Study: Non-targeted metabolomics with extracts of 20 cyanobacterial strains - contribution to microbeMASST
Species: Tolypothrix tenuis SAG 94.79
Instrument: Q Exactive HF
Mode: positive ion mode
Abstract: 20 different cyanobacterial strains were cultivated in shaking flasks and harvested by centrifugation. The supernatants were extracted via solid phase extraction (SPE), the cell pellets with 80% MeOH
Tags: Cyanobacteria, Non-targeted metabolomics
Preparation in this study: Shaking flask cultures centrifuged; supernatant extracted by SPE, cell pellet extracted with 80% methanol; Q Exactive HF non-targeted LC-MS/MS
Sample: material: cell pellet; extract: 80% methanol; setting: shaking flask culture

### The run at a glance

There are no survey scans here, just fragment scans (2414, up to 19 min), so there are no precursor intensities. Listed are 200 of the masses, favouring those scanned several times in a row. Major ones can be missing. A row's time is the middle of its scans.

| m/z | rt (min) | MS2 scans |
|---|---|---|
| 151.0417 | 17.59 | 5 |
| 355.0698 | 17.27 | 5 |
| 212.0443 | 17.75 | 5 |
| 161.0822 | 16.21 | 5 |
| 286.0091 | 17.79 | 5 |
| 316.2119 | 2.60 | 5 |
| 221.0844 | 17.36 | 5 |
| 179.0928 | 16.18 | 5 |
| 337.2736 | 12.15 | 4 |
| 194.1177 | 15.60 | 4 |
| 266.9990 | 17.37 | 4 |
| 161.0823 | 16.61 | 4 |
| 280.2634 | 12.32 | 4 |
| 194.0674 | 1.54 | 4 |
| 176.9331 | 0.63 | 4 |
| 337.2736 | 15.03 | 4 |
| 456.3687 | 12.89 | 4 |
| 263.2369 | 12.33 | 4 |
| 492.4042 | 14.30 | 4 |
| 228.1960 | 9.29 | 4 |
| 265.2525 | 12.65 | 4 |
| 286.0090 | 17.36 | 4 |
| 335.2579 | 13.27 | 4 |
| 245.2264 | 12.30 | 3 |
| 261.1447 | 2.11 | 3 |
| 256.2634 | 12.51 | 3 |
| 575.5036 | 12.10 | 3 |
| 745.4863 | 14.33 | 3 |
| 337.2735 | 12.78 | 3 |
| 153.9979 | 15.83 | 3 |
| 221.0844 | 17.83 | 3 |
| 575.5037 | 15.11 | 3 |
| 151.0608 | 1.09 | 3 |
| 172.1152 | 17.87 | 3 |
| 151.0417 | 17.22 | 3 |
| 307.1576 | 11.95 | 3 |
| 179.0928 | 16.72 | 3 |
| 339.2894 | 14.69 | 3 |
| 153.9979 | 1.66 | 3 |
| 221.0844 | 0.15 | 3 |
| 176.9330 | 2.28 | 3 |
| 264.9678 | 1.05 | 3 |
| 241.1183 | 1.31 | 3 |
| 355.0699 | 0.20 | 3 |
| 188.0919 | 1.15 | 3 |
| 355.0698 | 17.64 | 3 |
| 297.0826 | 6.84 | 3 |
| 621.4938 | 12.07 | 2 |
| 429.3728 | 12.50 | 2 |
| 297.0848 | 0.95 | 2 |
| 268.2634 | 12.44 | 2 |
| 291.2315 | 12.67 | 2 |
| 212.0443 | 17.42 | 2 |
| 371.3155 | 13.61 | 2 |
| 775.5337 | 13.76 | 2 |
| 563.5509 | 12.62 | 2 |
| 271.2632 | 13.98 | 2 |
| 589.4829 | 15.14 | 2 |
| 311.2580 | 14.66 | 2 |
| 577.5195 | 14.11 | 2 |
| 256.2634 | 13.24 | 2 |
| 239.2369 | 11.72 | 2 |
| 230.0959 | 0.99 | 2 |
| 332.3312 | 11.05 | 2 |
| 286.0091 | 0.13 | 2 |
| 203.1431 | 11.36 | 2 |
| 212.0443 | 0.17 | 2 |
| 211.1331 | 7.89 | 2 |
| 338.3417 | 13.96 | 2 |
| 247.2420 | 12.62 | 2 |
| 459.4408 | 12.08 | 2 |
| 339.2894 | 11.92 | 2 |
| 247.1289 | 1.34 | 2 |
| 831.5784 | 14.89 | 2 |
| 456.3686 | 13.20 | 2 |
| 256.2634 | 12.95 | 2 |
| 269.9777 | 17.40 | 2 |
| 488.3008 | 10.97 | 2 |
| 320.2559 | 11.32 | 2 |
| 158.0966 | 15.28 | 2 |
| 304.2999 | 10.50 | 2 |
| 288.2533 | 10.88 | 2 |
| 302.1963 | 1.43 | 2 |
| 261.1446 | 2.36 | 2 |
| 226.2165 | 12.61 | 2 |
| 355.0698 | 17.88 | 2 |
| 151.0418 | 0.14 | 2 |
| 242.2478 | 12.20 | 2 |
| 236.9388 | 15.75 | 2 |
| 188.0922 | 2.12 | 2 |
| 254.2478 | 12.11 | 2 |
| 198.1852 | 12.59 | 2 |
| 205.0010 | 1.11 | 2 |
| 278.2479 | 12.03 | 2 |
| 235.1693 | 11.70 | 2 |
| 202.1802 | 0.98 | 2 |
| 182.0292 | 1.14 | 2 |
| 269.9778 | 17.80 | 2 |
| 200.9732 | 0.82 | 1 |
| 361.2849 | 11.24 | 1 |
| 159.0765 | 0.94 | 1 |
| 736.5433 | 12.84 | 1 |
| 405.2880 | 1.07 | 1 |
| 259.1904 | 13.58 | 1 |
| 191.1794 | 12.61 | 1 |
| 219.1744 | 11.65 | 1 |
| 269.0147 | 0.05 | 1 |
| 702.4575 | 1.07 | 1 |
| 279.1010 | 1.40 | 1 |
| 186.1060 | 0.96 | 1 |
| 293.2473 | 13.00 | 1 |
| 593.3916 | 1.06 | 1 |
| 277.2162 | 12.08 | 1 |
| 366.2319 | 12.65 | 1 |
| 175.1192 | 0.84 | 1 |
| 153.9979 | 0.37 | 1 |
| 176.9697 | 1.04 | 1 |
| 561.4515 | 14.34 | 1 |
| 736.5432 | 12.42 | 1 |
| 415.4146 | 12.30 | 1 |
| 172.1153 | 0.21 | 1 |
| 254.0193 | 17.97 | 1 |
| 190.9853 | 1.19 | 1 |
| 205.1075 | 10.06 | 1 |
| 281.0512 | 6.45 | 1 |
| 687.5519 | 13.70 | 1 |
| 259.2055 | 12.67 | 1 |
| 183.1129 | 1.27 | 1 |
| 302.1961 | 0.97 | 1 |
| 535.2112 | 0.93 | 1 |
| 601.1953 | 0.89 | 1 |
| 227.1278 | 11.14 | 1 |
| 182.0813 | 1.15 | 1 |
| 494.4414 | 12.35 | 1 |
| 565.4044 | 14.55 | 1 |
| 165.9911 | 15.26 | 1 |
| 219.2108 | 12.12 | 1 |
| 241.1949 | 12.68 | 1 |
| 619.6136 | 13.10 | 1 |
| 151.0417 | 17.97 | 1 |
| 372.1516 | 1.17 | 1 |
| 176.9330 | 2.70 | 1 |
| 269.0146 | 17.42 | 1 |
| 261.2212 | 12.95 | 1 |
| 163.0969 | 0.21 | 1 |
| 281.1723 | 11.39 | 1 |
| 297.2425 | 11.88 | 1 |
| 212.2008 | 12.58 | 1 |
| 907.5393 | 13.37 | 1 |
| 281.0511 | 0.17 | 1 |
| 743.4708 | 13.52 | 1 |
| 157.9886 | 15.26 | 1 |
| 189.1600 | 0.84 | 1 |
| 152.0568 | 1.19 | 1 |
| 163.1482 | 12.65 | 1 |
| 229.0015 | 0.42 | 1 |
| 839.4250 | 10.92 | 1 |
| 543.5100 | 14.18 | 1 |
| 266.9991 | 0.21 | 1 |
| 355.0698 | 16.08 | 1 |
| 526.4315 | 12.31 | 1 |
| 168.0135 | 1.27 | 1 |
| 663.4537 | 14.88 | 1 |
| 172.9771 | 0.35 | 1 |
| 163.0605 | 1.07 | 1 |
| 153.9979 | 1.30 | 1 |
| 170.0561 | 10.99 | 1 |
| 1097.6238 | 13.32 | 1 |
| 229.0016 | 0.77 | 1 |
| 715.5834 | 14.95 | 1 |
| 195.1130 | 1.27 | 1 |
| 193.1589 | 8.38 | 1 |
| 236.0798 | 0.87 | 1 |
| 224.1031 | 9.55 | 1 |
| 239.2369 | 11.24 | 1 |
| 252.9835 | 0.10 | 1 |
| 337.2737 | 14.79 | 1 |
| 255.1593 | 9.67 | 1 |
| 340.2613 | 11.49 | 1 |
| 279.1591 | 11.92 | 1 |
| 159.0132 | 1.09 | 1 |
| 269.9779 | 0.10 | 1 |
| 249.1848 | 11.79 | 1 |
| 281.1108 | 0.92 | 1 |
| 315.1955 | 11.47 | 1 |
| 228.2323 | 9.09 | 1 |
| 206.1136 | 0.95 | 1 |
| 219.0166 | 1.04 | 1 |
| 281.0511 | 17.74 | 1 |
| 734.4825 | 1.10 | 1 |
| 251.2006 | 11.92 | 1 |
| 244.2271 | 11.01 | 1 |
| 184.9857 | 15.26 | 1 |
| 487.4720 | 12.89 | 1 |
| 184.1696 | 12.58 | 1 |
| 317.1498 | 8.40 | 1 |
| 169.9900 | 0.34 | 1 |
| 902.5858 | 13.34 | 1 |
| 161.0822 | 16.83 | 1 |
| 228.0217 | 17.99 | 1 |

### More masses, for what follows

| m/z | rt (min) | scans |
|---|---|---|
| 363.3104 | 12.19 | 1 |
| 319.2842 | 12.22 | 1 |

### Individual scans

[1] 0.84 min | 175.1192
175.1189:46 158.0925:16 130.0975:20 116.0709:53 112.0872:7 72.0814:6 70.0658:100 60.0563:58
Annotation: Level 2: Arginine | C6H14N4O2 | [M+H]+ | N=C(N)NCCCC(N)C(=O)O.
Peak formulas, by exact mass:
  70.0658: C4H8N+
  72.0814: C4H10N+
  112.0872: C5H10N3+ (CH5NO2 lost)
  116.0709: C5H10NO2+ (piece *CCCC(N)C(=O)O)
  130.0975: C5H12N3O+ (CH3NO lost)
  158.0925: C6H12N3O2+ (NH3 lost)
  175.1189: C6H15N4O2+ precursor

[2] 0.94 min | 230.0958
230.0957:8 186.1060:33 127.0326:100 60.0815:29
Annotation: [M+H]+, C9H15N3O2S, C[N+](C)(C)C(Cc1c[nH]c(=S)[nH]1)C(=O)[O-], Ergothioneine [level 2].
Peak formulas, by exact mass:
  60.0815: C3H10N+ protonated trimethylamine
  127.0326: C5H7N2S+
  186.1060: C8H16N3S+ (CO2 lost)
  230.0957: C9H16N3O2S+ precursor

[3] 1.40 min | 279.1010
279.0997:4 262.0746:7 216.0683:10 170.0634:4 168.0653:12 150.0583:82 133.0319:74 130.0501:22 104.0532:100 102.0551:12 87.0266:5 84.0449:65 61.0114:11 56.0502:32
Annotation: gamma-Glutamylmethionine, C10H18N2O5S, [M+H]+, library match (level 2). SMILES CSCCC(N=C(O)CCC(N)C(=O)O)C(=O)O.
Peak formulas, by exact mass:
  56.0502: C3H6N+
  61.0114: C2H5S+
  84.0449: C4H6NO+
  87.0266: C4H7S+
  102.0551: C4H8NO2+ (piece *CCC(N)C(=O)O)
  104.0532: C4H10NS+
  130.0501: C5H8NO3+
  133.0319: C5H9O2S+ (piece *C(CCSC)C(=O)O)
  150.0583: C5H12NO2S+
  168.0653: C8H10NO3+
  170.0634: C8H12NOS+
  262.0746: C10H16NO5S+ (NH3 lost)
  279.0997: C10H19N2O5S+ precursor

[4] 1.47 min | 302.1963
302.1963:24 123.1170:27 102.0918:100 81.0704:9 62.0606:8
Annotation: Tentatively CC1(C)CC(OC(=O)CCC(=O)O)CC(C)(C)N1CCO (C15H27NO5, [M+H]+). Confidence 0.65.
Peak formulas, by exact mass:
  62.0606: C2H8NO+
  81.0704: C6H9+
  102.0918: C5H12NO+
  123.1170: C9H15+
  302.1963: C15H28NO5+ precursor
Ranked candidates for C15H27NO5 [M+H]+:
  CC1(C)CC(OC(=O)CCC(=O)O)CC(C)(C)N1CCO (0.65)
  CC1(C)CC(O)CC(C)(C)N1CCOC(=O)CCC(=O)O (0.05)
  CCON1C(C)(C)CC(OC(=O)CCC(=O)O)CC1(C)C (0.04)
  CC(O)N1C(C)(C)CC(OC(=O)CCC(=O)O)CC1(C)C (0.03)
  something else (0.23)

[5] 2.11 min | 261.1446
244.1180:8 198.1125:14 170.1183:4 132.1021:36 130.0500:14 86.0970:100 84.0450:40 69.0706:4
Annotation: Level 2: gamma-Glutamylleucine | C11H20N2O5 | [M+H]+ | CC(C)CC(NC(=O)CCC(N)C(=O)O)C(=O)O Regioisomers cannot be ruled out by MS2.
Peak formulas, by exact mass:
  84.0450: C4H6NO+
  86.0970: C5H12N+
  130.0500: C5H8NO3+
  132.1021: C6H14NO2+
  170.1183: C9H16NO2+ (C2H5NO3 lost)
  198.1125: C10H16NO3+ (CH5NO2 lost)
  244.1180: C11H18NO5+ (NH3 lost)

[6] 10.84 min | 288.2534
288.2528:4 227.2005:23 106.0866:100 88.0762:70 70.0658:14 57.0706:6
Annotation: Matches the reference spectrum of Lauryl diethanolamide. Formula C16H33NO3, ion [M+H]+, structure CCCCCCCCCCCC(=O)N(CCO)CCO. Branching and double-bond position are not determined by this spectrum.
Peak formulas, by exact mass:
  57.0706: C4H9+
  70.0658: C4H8N+
  88.0762: C4H10NO+
  106.0866: C4H12NO2+
  227.2005: C14H27O2+ (C2H7NO lost)
  288.2528: C16H34NO3+ precursor

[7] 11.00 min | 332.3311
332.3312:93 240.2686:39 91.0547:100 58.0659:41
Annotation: Benzyl-dimethyl-tetradecylammonium, CCCCCCCCCCCCCC[N+](C)(C)Cc1ccccc1 or a close isomer (C23H42N, [M]+). Confidence 0.96.
Peak formulas, by exact mass:
  58.0659: C3H8N+
  91.0547: C7H7+
  240.2686: C16H34N+ (C7H8 lost)
  332.3312: C23H42N+ precursor

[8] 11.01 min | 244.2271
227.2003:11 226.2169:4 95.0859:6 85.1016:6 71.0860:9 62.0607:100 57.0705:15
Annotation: N-lauroylethanolamine, C14H29NO2, [M+H]+, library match (level 2). SMILES C(CCCCCCC)CCCC(=O)NCCO Branching and double-bond position are not determined by this spectrum.
Peak formulas, by exact mass:
  57.0705: C4H9+
  62.0607: C2H8NO+
  71.0860: C5H11+
  95.0859: C7H11+
  226.2169: C14H28NO+ (H2O lost)
  227.2003: C14H27O2+ (NH3 lost)

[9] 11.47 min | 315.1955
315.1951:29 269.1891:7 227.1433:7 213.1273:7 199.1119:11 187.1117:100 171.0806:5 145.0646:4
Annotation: Neutral formula C20H26O3 ([M+H]+); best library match 1,4a-dimethyl-9-oxo-7-propan-2-yl-3,4,10,10a-tetrahydro-2H-phenanthrene-1-carboxylic acid, SMILES CC(C)c1ccc2c(c1)C(=O)CC1C(C)(C(=O)O)CCCC21C.
Peak formulas, by exact mass:
  145.0646: C10H9O+
  171.0806: C12H11O+
  187.1117: C13H15O+
  199.1119: C14H15O+
  213.1273: C15H17O+
  227.1433: C16H19O+ (C4H8O2 lost)
  315.1951: C20H27O3+ precursor

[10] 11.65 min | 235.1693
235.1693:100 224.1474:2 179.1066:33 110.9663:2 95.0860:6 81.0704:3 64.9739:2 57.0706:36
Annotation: Tentatively 3,5-Ditert-butyl-4-hydroxybenzaldehyde, CC(C)(C)c1cc(C=O)cc(C(C)(C)C)c1O or a related isomer (C15H22O2, [M+H]+). Confidence 0.57.
Peak formulas, by exact mass:
  57.0706: C4H9+
  81.0704: C6H9+
  95.0860: C7H11+
  179.1066: C11H15O2+ (C4H8 lost)
  235.1693: C15H23O2+ precursor
Ranked candidates for C15H22O2 [M+H]+:
  3,5-Ditert-butyl-4-hydroxybenzaldehyde, CC(C)(C)c1cc(C=O)cc(C(C)(C)C)c1O (0.43)
  3,5-Di-tert-butylsalicylaldehyde, CC(C)(C)c1cc(C=O)c(O)c(C(C)(C)C)c1 (0.06)
  something else (0.51)

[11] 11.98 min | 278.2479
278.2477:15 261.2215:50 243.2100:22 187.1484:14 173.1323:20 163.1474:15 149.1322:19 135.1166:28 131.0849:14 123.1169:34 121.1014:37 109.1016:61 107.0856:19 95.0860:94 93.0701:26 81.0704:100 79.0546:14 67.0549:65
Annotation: Tentatively the lipid FA 18:3 amide (C18H31NO, [M+H]+). Confidence 0.56.
Peak formulas, by exact mass:
  67.0549: C5H7+
  79.0546: C6H7+
  81.0704: C6H9+
  93.0701: C7H9+
  95.0860: C7H11+
  107.0856: C8H11+
  109.1016: C8H13+
  121.1014: C9H13+
  123.1169: C9H15+
  135.1166: C10H15+
  149.1322: C11H17+
  261.2215: C18H29O+ (NH3 lost)
  278.2477: C18H32NO+ precursor

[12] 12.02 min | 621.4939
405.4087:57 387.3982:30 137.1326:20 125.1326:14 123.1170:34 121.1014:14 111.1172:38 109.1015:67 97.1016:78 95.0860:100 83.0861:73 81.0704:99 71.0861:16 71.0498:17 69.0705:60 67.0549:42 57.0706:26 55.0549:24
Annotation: Tentatively CC(O)CC(O)CCCCCCCCCCCCCCCCCCCCCC(O)CCOC1OC(CO)C(O)C(O)C1O or a related isomer (C34H68O9, [M+H]+). Confidence 0.51. Likely class: Fatty Acyls.
Peak formulas, by exact mass:
  55.0549: C4H7+
  57.0706: C4H9+
  67.0549: C5H7+
  69.0705: C5H9+
  71.0498: C4H7O+
  71.0861: C5H11+
  81.0704: C6H9+
  83.0861: C6H11+
  95.0860: C7H11+
  97.1016: C7H13+
  109.1015: C8H13+
  111.1172: C8H15+
  121.1014: C9H13+
  123.1170: C9H15+
  125.1326: C9H17+
  137.1326: C10H17+

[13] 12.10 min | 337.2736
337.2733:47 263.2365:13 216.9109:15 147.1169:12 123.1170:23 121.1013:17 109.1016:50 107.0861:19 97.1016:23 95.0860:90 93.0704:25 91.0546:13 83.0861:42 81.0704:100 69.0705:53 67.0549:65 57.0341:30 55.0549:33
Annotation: Probably MG 18:2, C21H38O4, as [M+H-H2O]+. Confidence 0.70.
Peak formulas, by exact mass:
  55.0549: C4H7+
  57.0341: C3H5O+
  67.0549: C5H7+
  69.0705: C5H9+
  81.0704: C6H9+
  83.0861: C6H11+
  91.0546: C7H7+
  93.0704: C7H9+
  95.0860: C7H11+
  97.1016: C7H13+
  107.0861: C8H11+
  109.1016: C8H13+
  121.1013: C9H13+
  123.1170: C9H15+
  147.1169: C11H15+
  337.2733: C21H37O3+ precursor

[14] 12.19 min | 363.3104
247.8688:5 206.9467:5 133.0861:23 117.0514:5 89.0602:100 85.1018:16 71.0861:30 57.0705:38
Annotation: Likely 3,6,9,12-Tetraoxatetracosan-1-ol, CCCCCCCCCCCCOCCOCCOCCOCCO or a close isomer (C20H42O5, [M+H]+). Confidence 0.90.
Peak formulas, by exact mass:
  57.0705: C4H9+
  71.0861: C5H11+
  85.1018: C6H13+

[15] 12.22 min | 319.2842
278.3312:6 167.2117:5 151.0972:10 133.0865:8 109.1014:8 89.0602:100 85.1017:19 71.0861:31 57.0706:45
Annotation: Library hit: Triethylene Glycol Monododecyl Ether; C18H38O4; [M+H]+; CCCCCCCCCCCCOCCOCCOCCO. The spectrum does not place double bonds or branches.
Peak formulas, by exact mass:
  57.0706: C4H9+
  71.0861: C5H11+
  85.1017: C6H13+
  151.0972: C6H15O4+

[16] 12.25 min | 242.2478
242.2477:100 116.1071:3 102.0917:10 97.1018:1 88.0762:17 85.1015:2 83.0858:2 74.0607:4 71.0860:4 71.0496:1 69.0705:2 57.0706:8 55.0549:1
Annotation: Tentatively Pentadecanamide, CCCCCCCCCCCCCCC(N)=O or a related isomer (C15H31NO, [M+H]+). Confidence 0.53. Likely class: Fatty Acyls.
Peak formulas, by exact mass:
  55.0549: C4H7+
  57.0706: C4H9+
  69.0705: C5H9+
  71.0496: C4H7O+
  71.0860: C5H11+
  74.0607: C3H8NO+
  83.0858: C6H11+
  85.1015: C6H13+
  88.0762: C4H10NO+
  97.1018: C7H13+
  102.0917: C5H12NO+
  116.1071: C6H14NO+
  242.2477: C15H32NO+ precursor
Ranked candidates for C15H31NO [M+H]+:
  Pentadecanamide, CCCCCCCCCCCCCCC(N)=O (0.29)
  something else (0.71)

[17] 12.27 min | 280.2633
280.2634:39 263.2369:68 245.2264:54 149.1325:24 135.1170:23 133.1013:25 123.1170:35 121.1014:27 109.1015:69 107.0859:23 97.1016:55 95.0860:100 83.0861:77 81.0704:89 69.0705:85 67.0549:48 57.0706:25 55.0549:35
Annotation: Tentatively the lipid FA 18:2 amide (C18H33NO, [M+H]+). Confidence 0.66.
Peak formulas, by exact mass:
  55.0549: C4H7+
  57.0706: C4H9+
  67.0549: C5H7+
  69.0705: C5H9+
  81.0704: C6H9+
  83.0861: C6H11+
  95.0860: C7H11+
  97.1016: C7H13+
  107.0859: C8H11+
  109.1015: C8H13+
  121.1014: C9H13+
  123.1170: C9H15+
  133.1013: C10H13+
  135.1170: C10H15+
  149.1325: C11H17+
  245.2264: C18H29+ (H2O + NH3 lost)
  263.2369: C18H31O+ (NH3 lost)
  280.2634: C18H34NO+ precursor

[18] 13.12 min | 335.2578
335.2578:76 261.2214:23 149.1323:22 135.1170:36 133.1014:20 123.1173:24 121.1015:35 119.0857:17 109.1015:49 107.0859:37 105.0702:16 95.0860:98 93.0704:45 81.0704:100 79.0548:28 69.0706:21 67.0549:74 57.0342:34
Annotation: Tentatively the lipid MG 18:3 (C21H36O4, [M+H-H2O]+). Confidence 0.68.
Peak formulas, by exact mass:
  57.0342: C3H5O+
  67.0549: C5H7+
  69.0706: C5H9+
  79.0548: C6H7+
  81.0704: C6H9+
  93.0704: C7H9+
  95.0860: C7H11+
  105.0702: C8H9+
  107.0859: C8H11+
  109.1015: C8H13+
  119.0857: C9H11+
  121.1015: C9H13+
  123.1173: C9H15+
  133.1014: C10H13+
  135.1170: C10H15+
  149.1323: C11H17+
  261.2214: C18H29O+ (C3H6O2 lost)
  335.2578: C21H35O3+ precursor

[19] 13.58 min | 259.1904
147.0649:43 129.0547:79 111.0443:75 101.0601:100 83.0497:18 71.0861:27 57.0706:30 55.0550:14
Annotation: Likely Mono(2-ethylhexyl) adipate, CCCCC(CC)COC(=O)CCCCC(=O)O or a close isomer (C14H26O4, [M+H]+). Confidence 0.83.
Peak formulas, by exact mass:
  55.0550: C4H7+
  57.0706: C4H9+
  71.0861: C5H11+
  83.0497: C5H7O+
  101.0601: C5H9O2+
  111.0443: C6H7O2+
  129.0547: C6H9O3+
  147.0649: C6H11O4+
Ranked candidates for C14H26O4 [M+H]+:
  Mono(2-ethylhexyl) adipate, CCCCC(CC)COC(=O)CCCCC(=O)O (0.40)
  Diisobutyl adipate, CC(C)COC(=O)CCCCC(=O)OCC(C)C (0.04)
  something else (0.56)

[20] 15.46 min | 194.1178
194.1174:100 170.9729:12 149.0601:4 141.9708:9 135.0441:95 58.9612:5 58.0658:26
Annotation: Tentatively (4-carboxyphenyl)methyl-trimethylazanium, C[N+](C)(C)Cc1ccc(C(=O)O)cc1 (C11H16NO2, [M]+). Confidence 0.56.
Peak formulas, by exact mass:
  58.0658: C3H8N+
  135.0441: C8H7O2+ (C3H9N lost)
  149.0601: C9H9O2+ (C2H7N lost)
  194.1174: C11H16NO2+ precursor
Ranked candidates for C11H16NO2 [M]+:
  (4-carboxyphenyl)methyl-trimethylazanium, C[N+](C)(C)Cc1ccc(C(=O)O)cc1 (0.56)
  (3-carboxyphenyl)methyl-trimethylazanium, C[N+](C)(C)Cc1cccc(C(=O)O)c1 (0.06)
  something else (0.38)

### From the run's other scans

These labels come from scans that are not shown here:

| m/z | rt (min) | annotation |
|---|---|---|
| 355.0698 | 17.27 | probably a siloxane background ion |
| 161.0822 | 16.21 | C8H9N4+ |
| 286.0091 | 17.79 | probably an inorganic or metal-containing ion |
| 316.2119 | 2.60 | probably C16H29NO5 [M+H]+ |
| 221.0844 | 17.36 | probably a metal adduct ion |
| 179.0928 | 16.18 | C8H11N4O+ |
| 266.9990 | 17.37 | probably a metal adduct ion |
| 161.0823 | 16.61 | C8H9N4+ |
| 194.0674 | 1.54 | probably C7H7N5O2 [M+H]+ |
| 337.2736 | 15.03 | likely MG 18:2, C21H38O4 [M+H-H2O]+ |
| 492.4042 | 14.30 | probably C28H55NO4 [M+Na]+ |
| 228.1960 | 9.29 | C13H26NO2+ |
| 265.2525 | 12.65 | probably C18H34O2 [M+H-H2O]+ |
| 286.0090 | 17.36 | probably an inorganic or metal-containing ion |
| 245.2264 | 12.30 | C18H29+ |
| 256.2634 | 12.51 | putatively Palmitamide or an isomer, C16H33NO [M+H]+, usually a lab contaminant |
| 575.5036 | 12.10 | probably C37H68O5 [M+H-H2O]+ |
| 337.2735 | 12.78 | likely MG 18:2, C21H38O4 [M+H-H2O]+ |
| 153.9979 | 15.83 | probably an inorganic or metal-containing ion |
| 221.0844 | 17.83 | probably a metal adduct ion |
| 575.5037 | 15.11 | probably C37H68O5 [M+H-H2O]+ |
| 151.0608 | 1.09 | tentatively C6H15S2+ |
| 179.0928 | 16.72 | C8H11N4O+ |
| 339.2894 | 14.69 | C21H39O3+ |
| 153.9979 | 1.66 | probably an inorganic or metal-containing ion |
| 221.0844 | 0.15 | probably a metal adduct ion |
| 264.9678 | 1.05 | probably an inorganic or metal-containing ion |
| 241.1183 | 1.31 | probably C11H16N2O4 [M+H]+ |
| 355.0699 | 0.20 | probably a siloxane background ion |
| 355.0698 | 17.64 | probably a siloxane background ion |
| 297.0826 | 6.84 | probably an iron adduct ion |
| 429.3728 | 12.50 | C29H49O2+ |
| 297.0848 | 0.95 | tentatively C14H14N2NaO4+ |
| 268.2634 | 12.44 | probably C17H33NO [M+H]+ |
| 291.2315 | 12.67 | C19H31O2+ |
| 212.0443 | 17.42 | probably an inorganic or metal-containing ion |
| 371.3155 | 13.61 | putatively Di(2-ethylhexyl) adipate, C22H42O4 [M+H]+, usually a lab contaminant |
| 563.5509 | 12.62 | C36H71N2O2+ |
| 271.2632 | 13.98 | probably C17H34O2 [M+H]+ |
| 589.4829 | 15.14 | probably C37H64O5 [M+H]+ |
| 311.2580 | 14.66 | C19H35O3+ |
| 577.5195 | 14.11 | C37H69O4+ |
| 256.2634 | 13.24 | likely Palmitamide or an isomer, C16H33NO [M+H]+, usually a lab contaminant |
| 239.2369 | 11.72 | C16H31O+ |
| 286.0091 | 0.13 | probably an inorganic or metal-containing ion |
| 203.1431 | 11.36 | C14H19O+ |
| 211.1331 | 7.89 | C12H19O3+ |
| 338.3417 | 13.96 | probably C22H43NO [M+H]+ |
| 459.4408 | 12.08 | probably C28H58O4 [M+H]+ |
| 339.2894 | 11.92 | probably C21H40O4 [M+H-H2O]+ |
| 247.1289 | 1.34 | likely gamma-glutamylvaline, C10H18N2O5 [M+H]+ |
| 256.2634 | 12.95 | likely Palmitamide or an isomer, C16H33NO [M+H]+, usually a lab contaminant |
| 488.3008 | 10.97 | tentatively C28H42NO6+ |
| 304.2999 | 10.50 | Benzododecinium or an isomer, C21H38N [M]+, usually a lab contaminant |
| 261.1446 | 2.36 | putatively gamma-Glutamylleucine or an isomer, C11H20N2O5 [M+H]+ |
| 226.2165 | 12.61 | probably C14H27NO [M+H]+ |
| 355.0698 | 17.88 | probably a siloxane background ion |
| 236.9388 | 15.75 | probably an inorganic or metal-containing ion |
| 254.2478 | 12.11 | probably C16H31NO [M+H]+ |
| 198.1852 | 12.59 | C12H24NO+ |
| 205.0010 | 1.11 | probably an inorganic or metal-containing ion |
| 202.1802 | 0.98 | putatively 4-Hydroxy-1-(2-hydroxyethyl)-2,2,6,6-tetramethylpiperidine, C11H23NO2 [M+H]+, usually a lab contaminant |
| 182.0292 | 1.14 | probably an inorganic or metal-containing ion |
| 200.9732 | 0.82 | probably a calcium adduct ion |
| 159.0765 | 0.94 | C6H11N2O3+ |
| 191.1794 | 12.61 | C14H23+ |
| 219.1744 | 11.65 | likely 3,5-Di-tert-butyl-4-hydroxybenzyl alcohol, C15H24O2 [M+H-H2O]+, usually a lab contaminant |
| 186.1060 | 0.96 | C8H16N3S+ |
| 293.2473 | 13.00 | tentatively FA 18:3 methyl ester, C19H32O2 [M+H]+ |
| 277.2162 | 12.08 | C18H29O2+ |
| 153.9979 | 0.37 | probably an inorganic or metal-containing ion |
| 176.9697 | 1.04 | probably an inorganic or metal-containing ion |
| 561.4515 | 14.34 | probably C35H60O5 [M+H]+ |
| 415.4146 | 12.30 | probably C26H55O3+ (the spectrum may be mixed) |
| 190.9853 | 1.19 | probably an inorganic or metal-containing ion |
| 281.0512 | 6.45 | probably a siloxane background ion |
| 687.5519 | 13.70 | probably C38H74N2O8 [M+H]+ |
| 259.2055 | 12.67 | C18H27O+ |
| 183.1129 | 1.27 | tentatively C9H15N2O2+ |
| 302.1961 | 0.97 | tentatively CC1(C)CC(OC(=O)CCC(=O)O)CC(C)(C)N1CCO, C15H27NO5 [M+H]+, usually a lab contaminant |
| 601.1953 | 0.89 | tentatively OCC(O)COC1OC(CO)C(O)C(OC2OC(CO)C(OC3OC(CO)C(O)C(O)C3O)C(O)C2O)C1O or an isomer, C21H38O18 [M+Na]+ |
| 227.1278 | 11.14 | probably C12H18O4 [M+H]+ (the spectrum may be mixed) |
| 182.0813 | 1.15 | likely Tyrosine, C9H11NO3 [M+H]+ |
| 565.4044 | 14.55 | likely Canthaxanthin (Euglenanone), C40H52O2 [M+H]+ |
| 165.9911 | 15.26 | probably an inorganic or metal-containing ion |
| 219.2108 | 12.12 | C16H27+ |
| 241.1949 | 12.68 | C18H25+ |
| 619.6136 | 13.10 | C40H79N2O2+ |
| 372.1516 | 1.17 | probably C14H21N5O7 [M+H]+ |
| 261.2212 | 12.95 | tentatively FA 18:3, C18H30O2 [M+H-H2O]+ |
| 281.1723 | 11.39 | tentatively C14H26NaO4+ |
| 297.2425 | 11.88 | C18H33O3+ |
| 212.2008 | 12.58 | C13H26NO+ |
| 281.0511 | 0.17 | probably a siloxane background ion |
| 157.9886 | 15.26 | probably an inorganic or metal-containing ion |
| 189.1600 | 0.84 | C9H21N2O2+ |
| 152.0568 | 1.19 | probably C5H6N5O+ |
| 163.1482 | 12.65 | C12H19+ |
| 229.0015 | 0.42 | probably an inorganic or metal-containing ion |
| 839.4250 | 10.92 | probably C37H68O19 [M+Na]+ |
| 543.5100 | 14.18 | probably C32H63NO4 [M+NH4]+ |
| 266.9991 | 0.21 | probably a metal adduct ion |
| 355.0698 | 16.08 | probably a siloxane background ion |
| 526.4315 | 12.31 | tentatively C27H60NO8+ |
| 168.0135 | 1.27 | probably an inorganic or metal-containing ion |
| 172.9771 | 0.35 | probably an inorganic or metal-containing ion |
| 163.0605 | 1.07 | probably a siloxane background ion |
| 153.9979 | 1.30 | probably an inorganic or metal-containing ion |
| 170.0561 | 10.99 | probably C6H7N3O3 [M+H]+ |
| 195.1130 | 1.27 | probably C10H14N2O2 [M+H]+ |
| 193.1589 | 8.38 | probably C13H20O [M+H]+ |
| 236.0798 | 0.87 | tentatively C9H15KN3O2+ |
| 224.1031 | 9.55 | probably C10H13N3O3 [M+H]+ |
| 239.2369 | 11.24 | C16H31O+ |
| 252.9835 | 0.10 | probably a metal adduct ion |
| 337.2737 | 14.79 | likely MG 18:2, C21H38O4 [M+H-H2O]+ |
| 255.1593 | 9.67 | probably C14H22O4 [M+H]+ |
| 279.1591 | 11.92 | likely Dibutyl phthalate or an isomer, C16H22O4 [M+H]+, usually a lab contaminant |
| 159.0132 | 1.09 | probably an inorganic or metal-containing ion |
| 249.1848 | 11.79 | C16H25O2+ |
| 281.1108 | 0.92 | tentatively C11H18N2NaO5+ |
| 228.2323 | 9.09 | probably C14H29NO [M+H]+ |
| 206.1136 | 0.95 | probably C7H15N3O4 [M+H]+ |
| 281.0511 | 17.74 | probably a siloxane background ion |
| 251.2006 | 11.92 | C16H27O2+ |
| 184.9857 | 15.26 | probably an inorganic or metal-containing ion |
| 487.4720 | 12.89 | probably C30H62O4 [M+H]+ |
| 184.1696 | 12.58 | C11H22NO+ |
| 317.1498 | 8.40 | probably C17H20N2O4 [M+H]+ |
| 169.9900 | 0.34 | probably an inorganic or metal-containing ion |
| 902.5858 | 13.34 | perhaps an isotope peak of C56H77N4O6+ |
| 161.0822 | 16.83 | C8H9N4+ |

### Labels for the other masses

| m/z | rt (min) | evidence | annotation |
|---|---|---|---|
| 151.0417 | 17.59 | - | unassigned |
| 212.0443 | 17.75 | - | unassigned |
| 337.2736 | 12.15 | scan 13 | likely MG 18:2, C21H38O4 [M+H-H2O]+ |
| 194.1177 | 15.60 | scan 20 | tentatively (4-carboxyphenyl)methyl-trimethylazanium, C11H16NO2 [M]+, usually a lab contaminant |
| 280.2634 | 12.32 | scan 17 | tentatively FA 18:2 amide, C18H33NO [M+H]+ |
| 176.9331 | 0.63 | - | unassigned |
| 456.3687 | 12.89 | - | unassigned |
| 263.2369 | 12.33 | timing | probably [M+H-NH3]+ of the molecule that gives 280.2634 (tentatively FA 18:2 amide) |
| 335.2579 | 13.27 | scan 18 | tentatively MG 18:3, C21H36O4 [M+H-H2O]+ |
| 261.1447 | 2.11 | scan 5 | putatively gamma-Glutamylleucine or an isomer, C11H20N2O5 [M+H]+ |
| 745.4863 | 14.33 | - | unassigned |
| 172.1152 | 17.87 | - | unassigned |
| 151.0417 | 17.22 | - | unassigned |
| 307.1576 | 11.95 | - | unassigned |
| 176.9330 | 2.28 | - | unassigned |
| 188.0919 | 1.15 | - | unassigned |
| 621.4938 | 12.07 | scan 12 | tentatively CC(O)CC(O)CCCCCCCCCCCCCCCCCCCCCC(O)CCOC1OC(CO)C(O)C(O)C1O or an isomer, C34H68O9 [M+H]+ |
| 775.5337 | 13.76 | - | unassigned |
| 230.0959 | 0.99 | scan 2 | putatively Ergothioneine, C9H15N3O2S [M+H]+ |
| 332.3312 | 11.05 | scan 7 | Benzyl-dimethyl-tetradecylammonium or an isomer, C23H42N [M]+, usually a lab contaminant |
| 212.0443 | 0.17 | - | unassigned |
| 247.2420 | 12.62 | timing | probably [M+H-2H2O]+ of the molecule that gives 265.2525 (C18H34O2) |
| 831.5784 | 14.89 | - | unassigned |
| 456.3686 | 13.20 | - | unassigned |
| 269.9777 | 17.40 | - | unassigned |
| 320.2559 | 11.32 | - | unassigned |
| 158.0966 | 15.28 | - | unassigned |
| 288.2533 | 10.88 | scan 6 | putatively Lauryl diethanolamide or an isomer, C16H33NO3 [M+H]+, usually a lab contaminant |
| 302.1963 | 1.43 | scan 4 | tentatively CC1(C)CC(OC(=O)CCC(=O)O)CC(C)(C)N1CCO, C15H27NO5 [M+H]+, usually a lab contaminant |
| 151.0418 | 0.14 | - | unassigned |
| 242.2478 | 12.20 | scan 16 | tentatively Pentadecanamide or an isomer, C15H31NO [M+H]+ |
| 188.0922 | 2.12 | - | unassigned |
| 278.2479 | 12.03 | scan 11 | tentatively FA 18:3 amide, C18H31NO [M+H]+ |
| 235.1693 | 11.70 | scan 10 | tentatively 3,5-Ditert-butyl-4-hydroxybenzaldehyde or an isomer, C15H22O2 [M+H]+, usually a lab contaminant |
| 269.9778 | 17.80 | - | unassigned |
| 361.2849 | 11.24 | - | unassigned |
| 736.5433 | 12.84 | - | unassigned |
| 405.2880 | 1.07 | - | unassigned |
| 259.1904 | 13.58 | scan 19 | likely Mono(2-ethylhexyl) adipate or an isomer, C14H26O4 [M+H]+, usually a lab contaminant |
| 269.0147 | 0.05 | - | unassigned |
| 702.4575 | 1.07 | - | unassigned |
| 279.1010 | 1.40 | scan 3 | putatively gamma-Glutamylmethionine, C10H18N2O5S [M+H]+ |
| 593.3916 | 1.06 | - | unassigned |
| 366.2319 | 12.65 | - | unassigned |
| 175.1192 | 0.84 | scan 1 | putatively Arginine, C6H14N4O2 [M+H]+ |
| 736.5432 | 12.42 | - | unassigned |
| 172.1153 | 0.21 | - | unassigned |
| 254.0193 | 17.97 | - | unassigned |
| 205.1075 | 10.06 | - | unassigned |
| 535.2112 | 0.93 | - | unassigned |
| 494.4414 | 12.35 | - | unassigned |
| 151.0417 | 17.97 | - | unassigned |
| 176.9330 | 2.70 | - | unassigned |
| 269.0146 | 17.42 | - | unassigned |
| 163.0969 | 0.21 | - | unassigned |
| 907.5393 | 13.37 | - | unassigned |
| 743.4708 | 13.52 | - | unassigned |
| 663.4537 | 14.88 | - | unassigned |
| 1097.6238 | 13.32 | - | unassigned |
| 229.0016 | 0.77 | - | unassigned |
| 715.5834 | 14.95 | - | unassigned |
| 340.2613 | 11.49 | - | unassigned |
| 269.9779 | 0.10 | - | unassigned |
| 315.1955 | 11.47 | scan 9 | putatively 1,4a-dimethyl-9-oxo-7-propan-2-yl-3,4,10,10a-tetrahydro-2H-phenanthrene-1-carboxylic acid, C20H26O3 [M+H]+ |
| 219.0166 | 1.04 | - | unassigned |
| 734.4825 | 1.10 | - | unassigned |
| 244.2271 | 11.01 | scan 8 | putatively N-lauroylethanolamine or an isomer, C14H29NO2 [M+H]+ |
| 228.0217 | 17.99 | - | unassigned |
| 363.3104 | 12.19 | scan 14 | likely 3,6,9,12-Tetraoxatetracosan-1-ol or an isomer, C20H42O5 [M+H]+, usually a lab contaminant |
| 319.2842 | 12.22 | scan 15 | putatively Triethylene Glycol Monododecyl Ether or an isomer, C18H38O4 [M+H]+, usually a lab contaminant |

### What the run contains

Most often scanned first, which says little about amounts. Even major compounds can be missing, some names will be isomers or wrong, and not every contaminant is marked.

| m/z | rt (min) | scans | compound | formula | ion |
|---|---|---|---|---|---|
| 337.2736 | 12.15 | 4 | likely MG 18:2 | C21H38O4 | [M+H-H2O]+ |
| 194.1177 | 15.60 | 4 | tentatively (4-carboxyphenyl)methyl-trimethylazanium, usually a lab contaminant | C11H16NO2 | [M]+ |
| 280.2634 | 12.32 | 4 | tentatively FA 18:2 amide | C18H33NO | [M+H]+ |
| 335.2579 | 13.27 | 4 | tentatively MG 18:3 | C21H36O4 | [M+H-H2O]+ |
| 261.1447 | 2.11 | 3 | putatively gamma-Glutamylleucine or an isomer | C11H20N2O5 | [M+H]+ |
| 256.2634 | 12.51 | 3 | putatively Palmitamide or an isomer, usually a lab contaminant | C16H33NO | [M+H]+ |
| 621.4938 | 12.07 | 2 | tentatively CC(O)CC(O)CCCCCCCCCCCCCCCCCCCCCC(O)CCOC1OC(CO)C(O)C(O)C1O or an isomer | C34H68O9 | [M+H]+ |
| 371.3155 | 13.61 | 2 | putatively Di(2-ethylhexyl) adipate, usually a lab contaminant | C22H42O4 | [M+H]+ |
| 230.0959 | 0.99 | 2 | putatively Ergothioneine | C9H15N3O2S | [M+H]+ |
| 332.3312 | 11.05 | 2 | Benzyl-dimethyl-tetradecylammonium or an isomer, usually a lab contaminant | C23H42N | [M]+ |
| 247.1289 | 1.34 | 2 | likely gamma-glutamylvaline | C10H18N2O5 | [M+H]+ |
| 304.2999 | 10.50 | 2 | Benzododecinium or an isomer, usually a lab contaminant | C21H38N | [M]+ |
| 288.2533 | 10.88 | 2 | putatively Lauryl diethanolamide or an isomer, usually a lab contaminant | C16H33NO3 | [M+H]+ |
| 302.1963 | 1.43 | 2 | tentatively CC1(C)CC(OC(=O)CCC(=O)O)CC(C)(C)N1CCO, usually a lab contaminant | C15H27NO5 | [M+H]+ |
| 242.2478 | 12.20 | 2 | tentatively Pentadecanamide or an isomer | C15H31NO | [M+H]+ |
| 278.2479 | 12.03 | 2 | tentatively FA 18:3 amide | C18H31NO | [M+H]+ |
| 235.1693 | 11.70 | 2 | tentatively 3,5-Ditert-butyl-4-hydroxybenzaldehyde or an isomer, usually a lab contaminant | C15H22O2 | [M+H]+ |
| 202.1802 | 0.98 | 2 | putatively 4-Hydroxy-1-(2-hydroxyethyl)-2,2,6,6-tetramethylpiperidine, usually a lab contaminant | C11H23NO2 | [M+H]+ |
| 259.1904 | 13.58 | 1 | likely Mono(2-ethylhexyl) adipate or an isomer, usually a lab contaminant | C14H26O4 | [M+H]+ |
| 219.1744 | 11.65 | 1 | likely 3,5-Di-tert-butyl-4-hydroxybenzyl alcohol, usually a lab contaminant | C15H24O2 | [M+H-H2O]+ |
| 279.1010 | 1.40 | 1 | putatively gamma-Glutamylmethionine | C10H18N2O5S | [M+H]+ |
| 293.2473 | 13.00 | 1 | tentatively FA 18:3 methyl ester | C19H32O2 | [M+H]+ |
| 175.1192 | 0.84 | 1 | putatively Arginine | C6H14N4O2 | [M+H]+ |
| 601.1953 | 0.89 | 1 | tentatively OCC(O)COC1OC(CO)C(O)C(OC2OC(CO)C(OC3OC(CO)C(O)C(O)C3O)C(O)C2O)C1O or an isomer | C21H38O18 | [M+Na]+ |
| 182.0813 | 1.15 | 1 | likely Tyrosine | C9H11NO3 | [M+H]+ |
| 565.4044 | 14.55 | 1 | likely Canthaxanthin (Euglenanone) | C40H52O2 | [M+H]+ |
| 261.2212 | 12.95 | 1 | tentatively FA 18:3 | C18H30O2 | [M+H-H2O]+ |
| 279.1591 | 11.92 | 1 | likely Dibutyl phthalate or an isomer, usually a lab contaminant | C16H22O4 | [M+H]+ |
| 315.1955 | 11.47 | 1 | putatively 1,4a-dimethyl-9-oxo-7-propan-2-yl-3,4,10,10a-tetrahydro-2H-phenanthrene-1-carboxylic acid | C20H26O3 | [M+H]+ |
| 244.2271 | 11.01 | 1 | putatively N-lauroylethanolamine or an isomer | C14H29NO2 | [M+H]+ |
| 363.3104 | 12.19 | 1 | likely 3,6,9,12-Tetraoxatetracosan-1-ol or an isomer, usually a lab contaminant | C20H42O5 | [M+H]+ |
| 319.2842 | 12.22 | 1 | putatively Triethylene Glycol Monododecyl Ether or an isomer, usually a lab contaminant | C18H38O4 | [M+H]+ |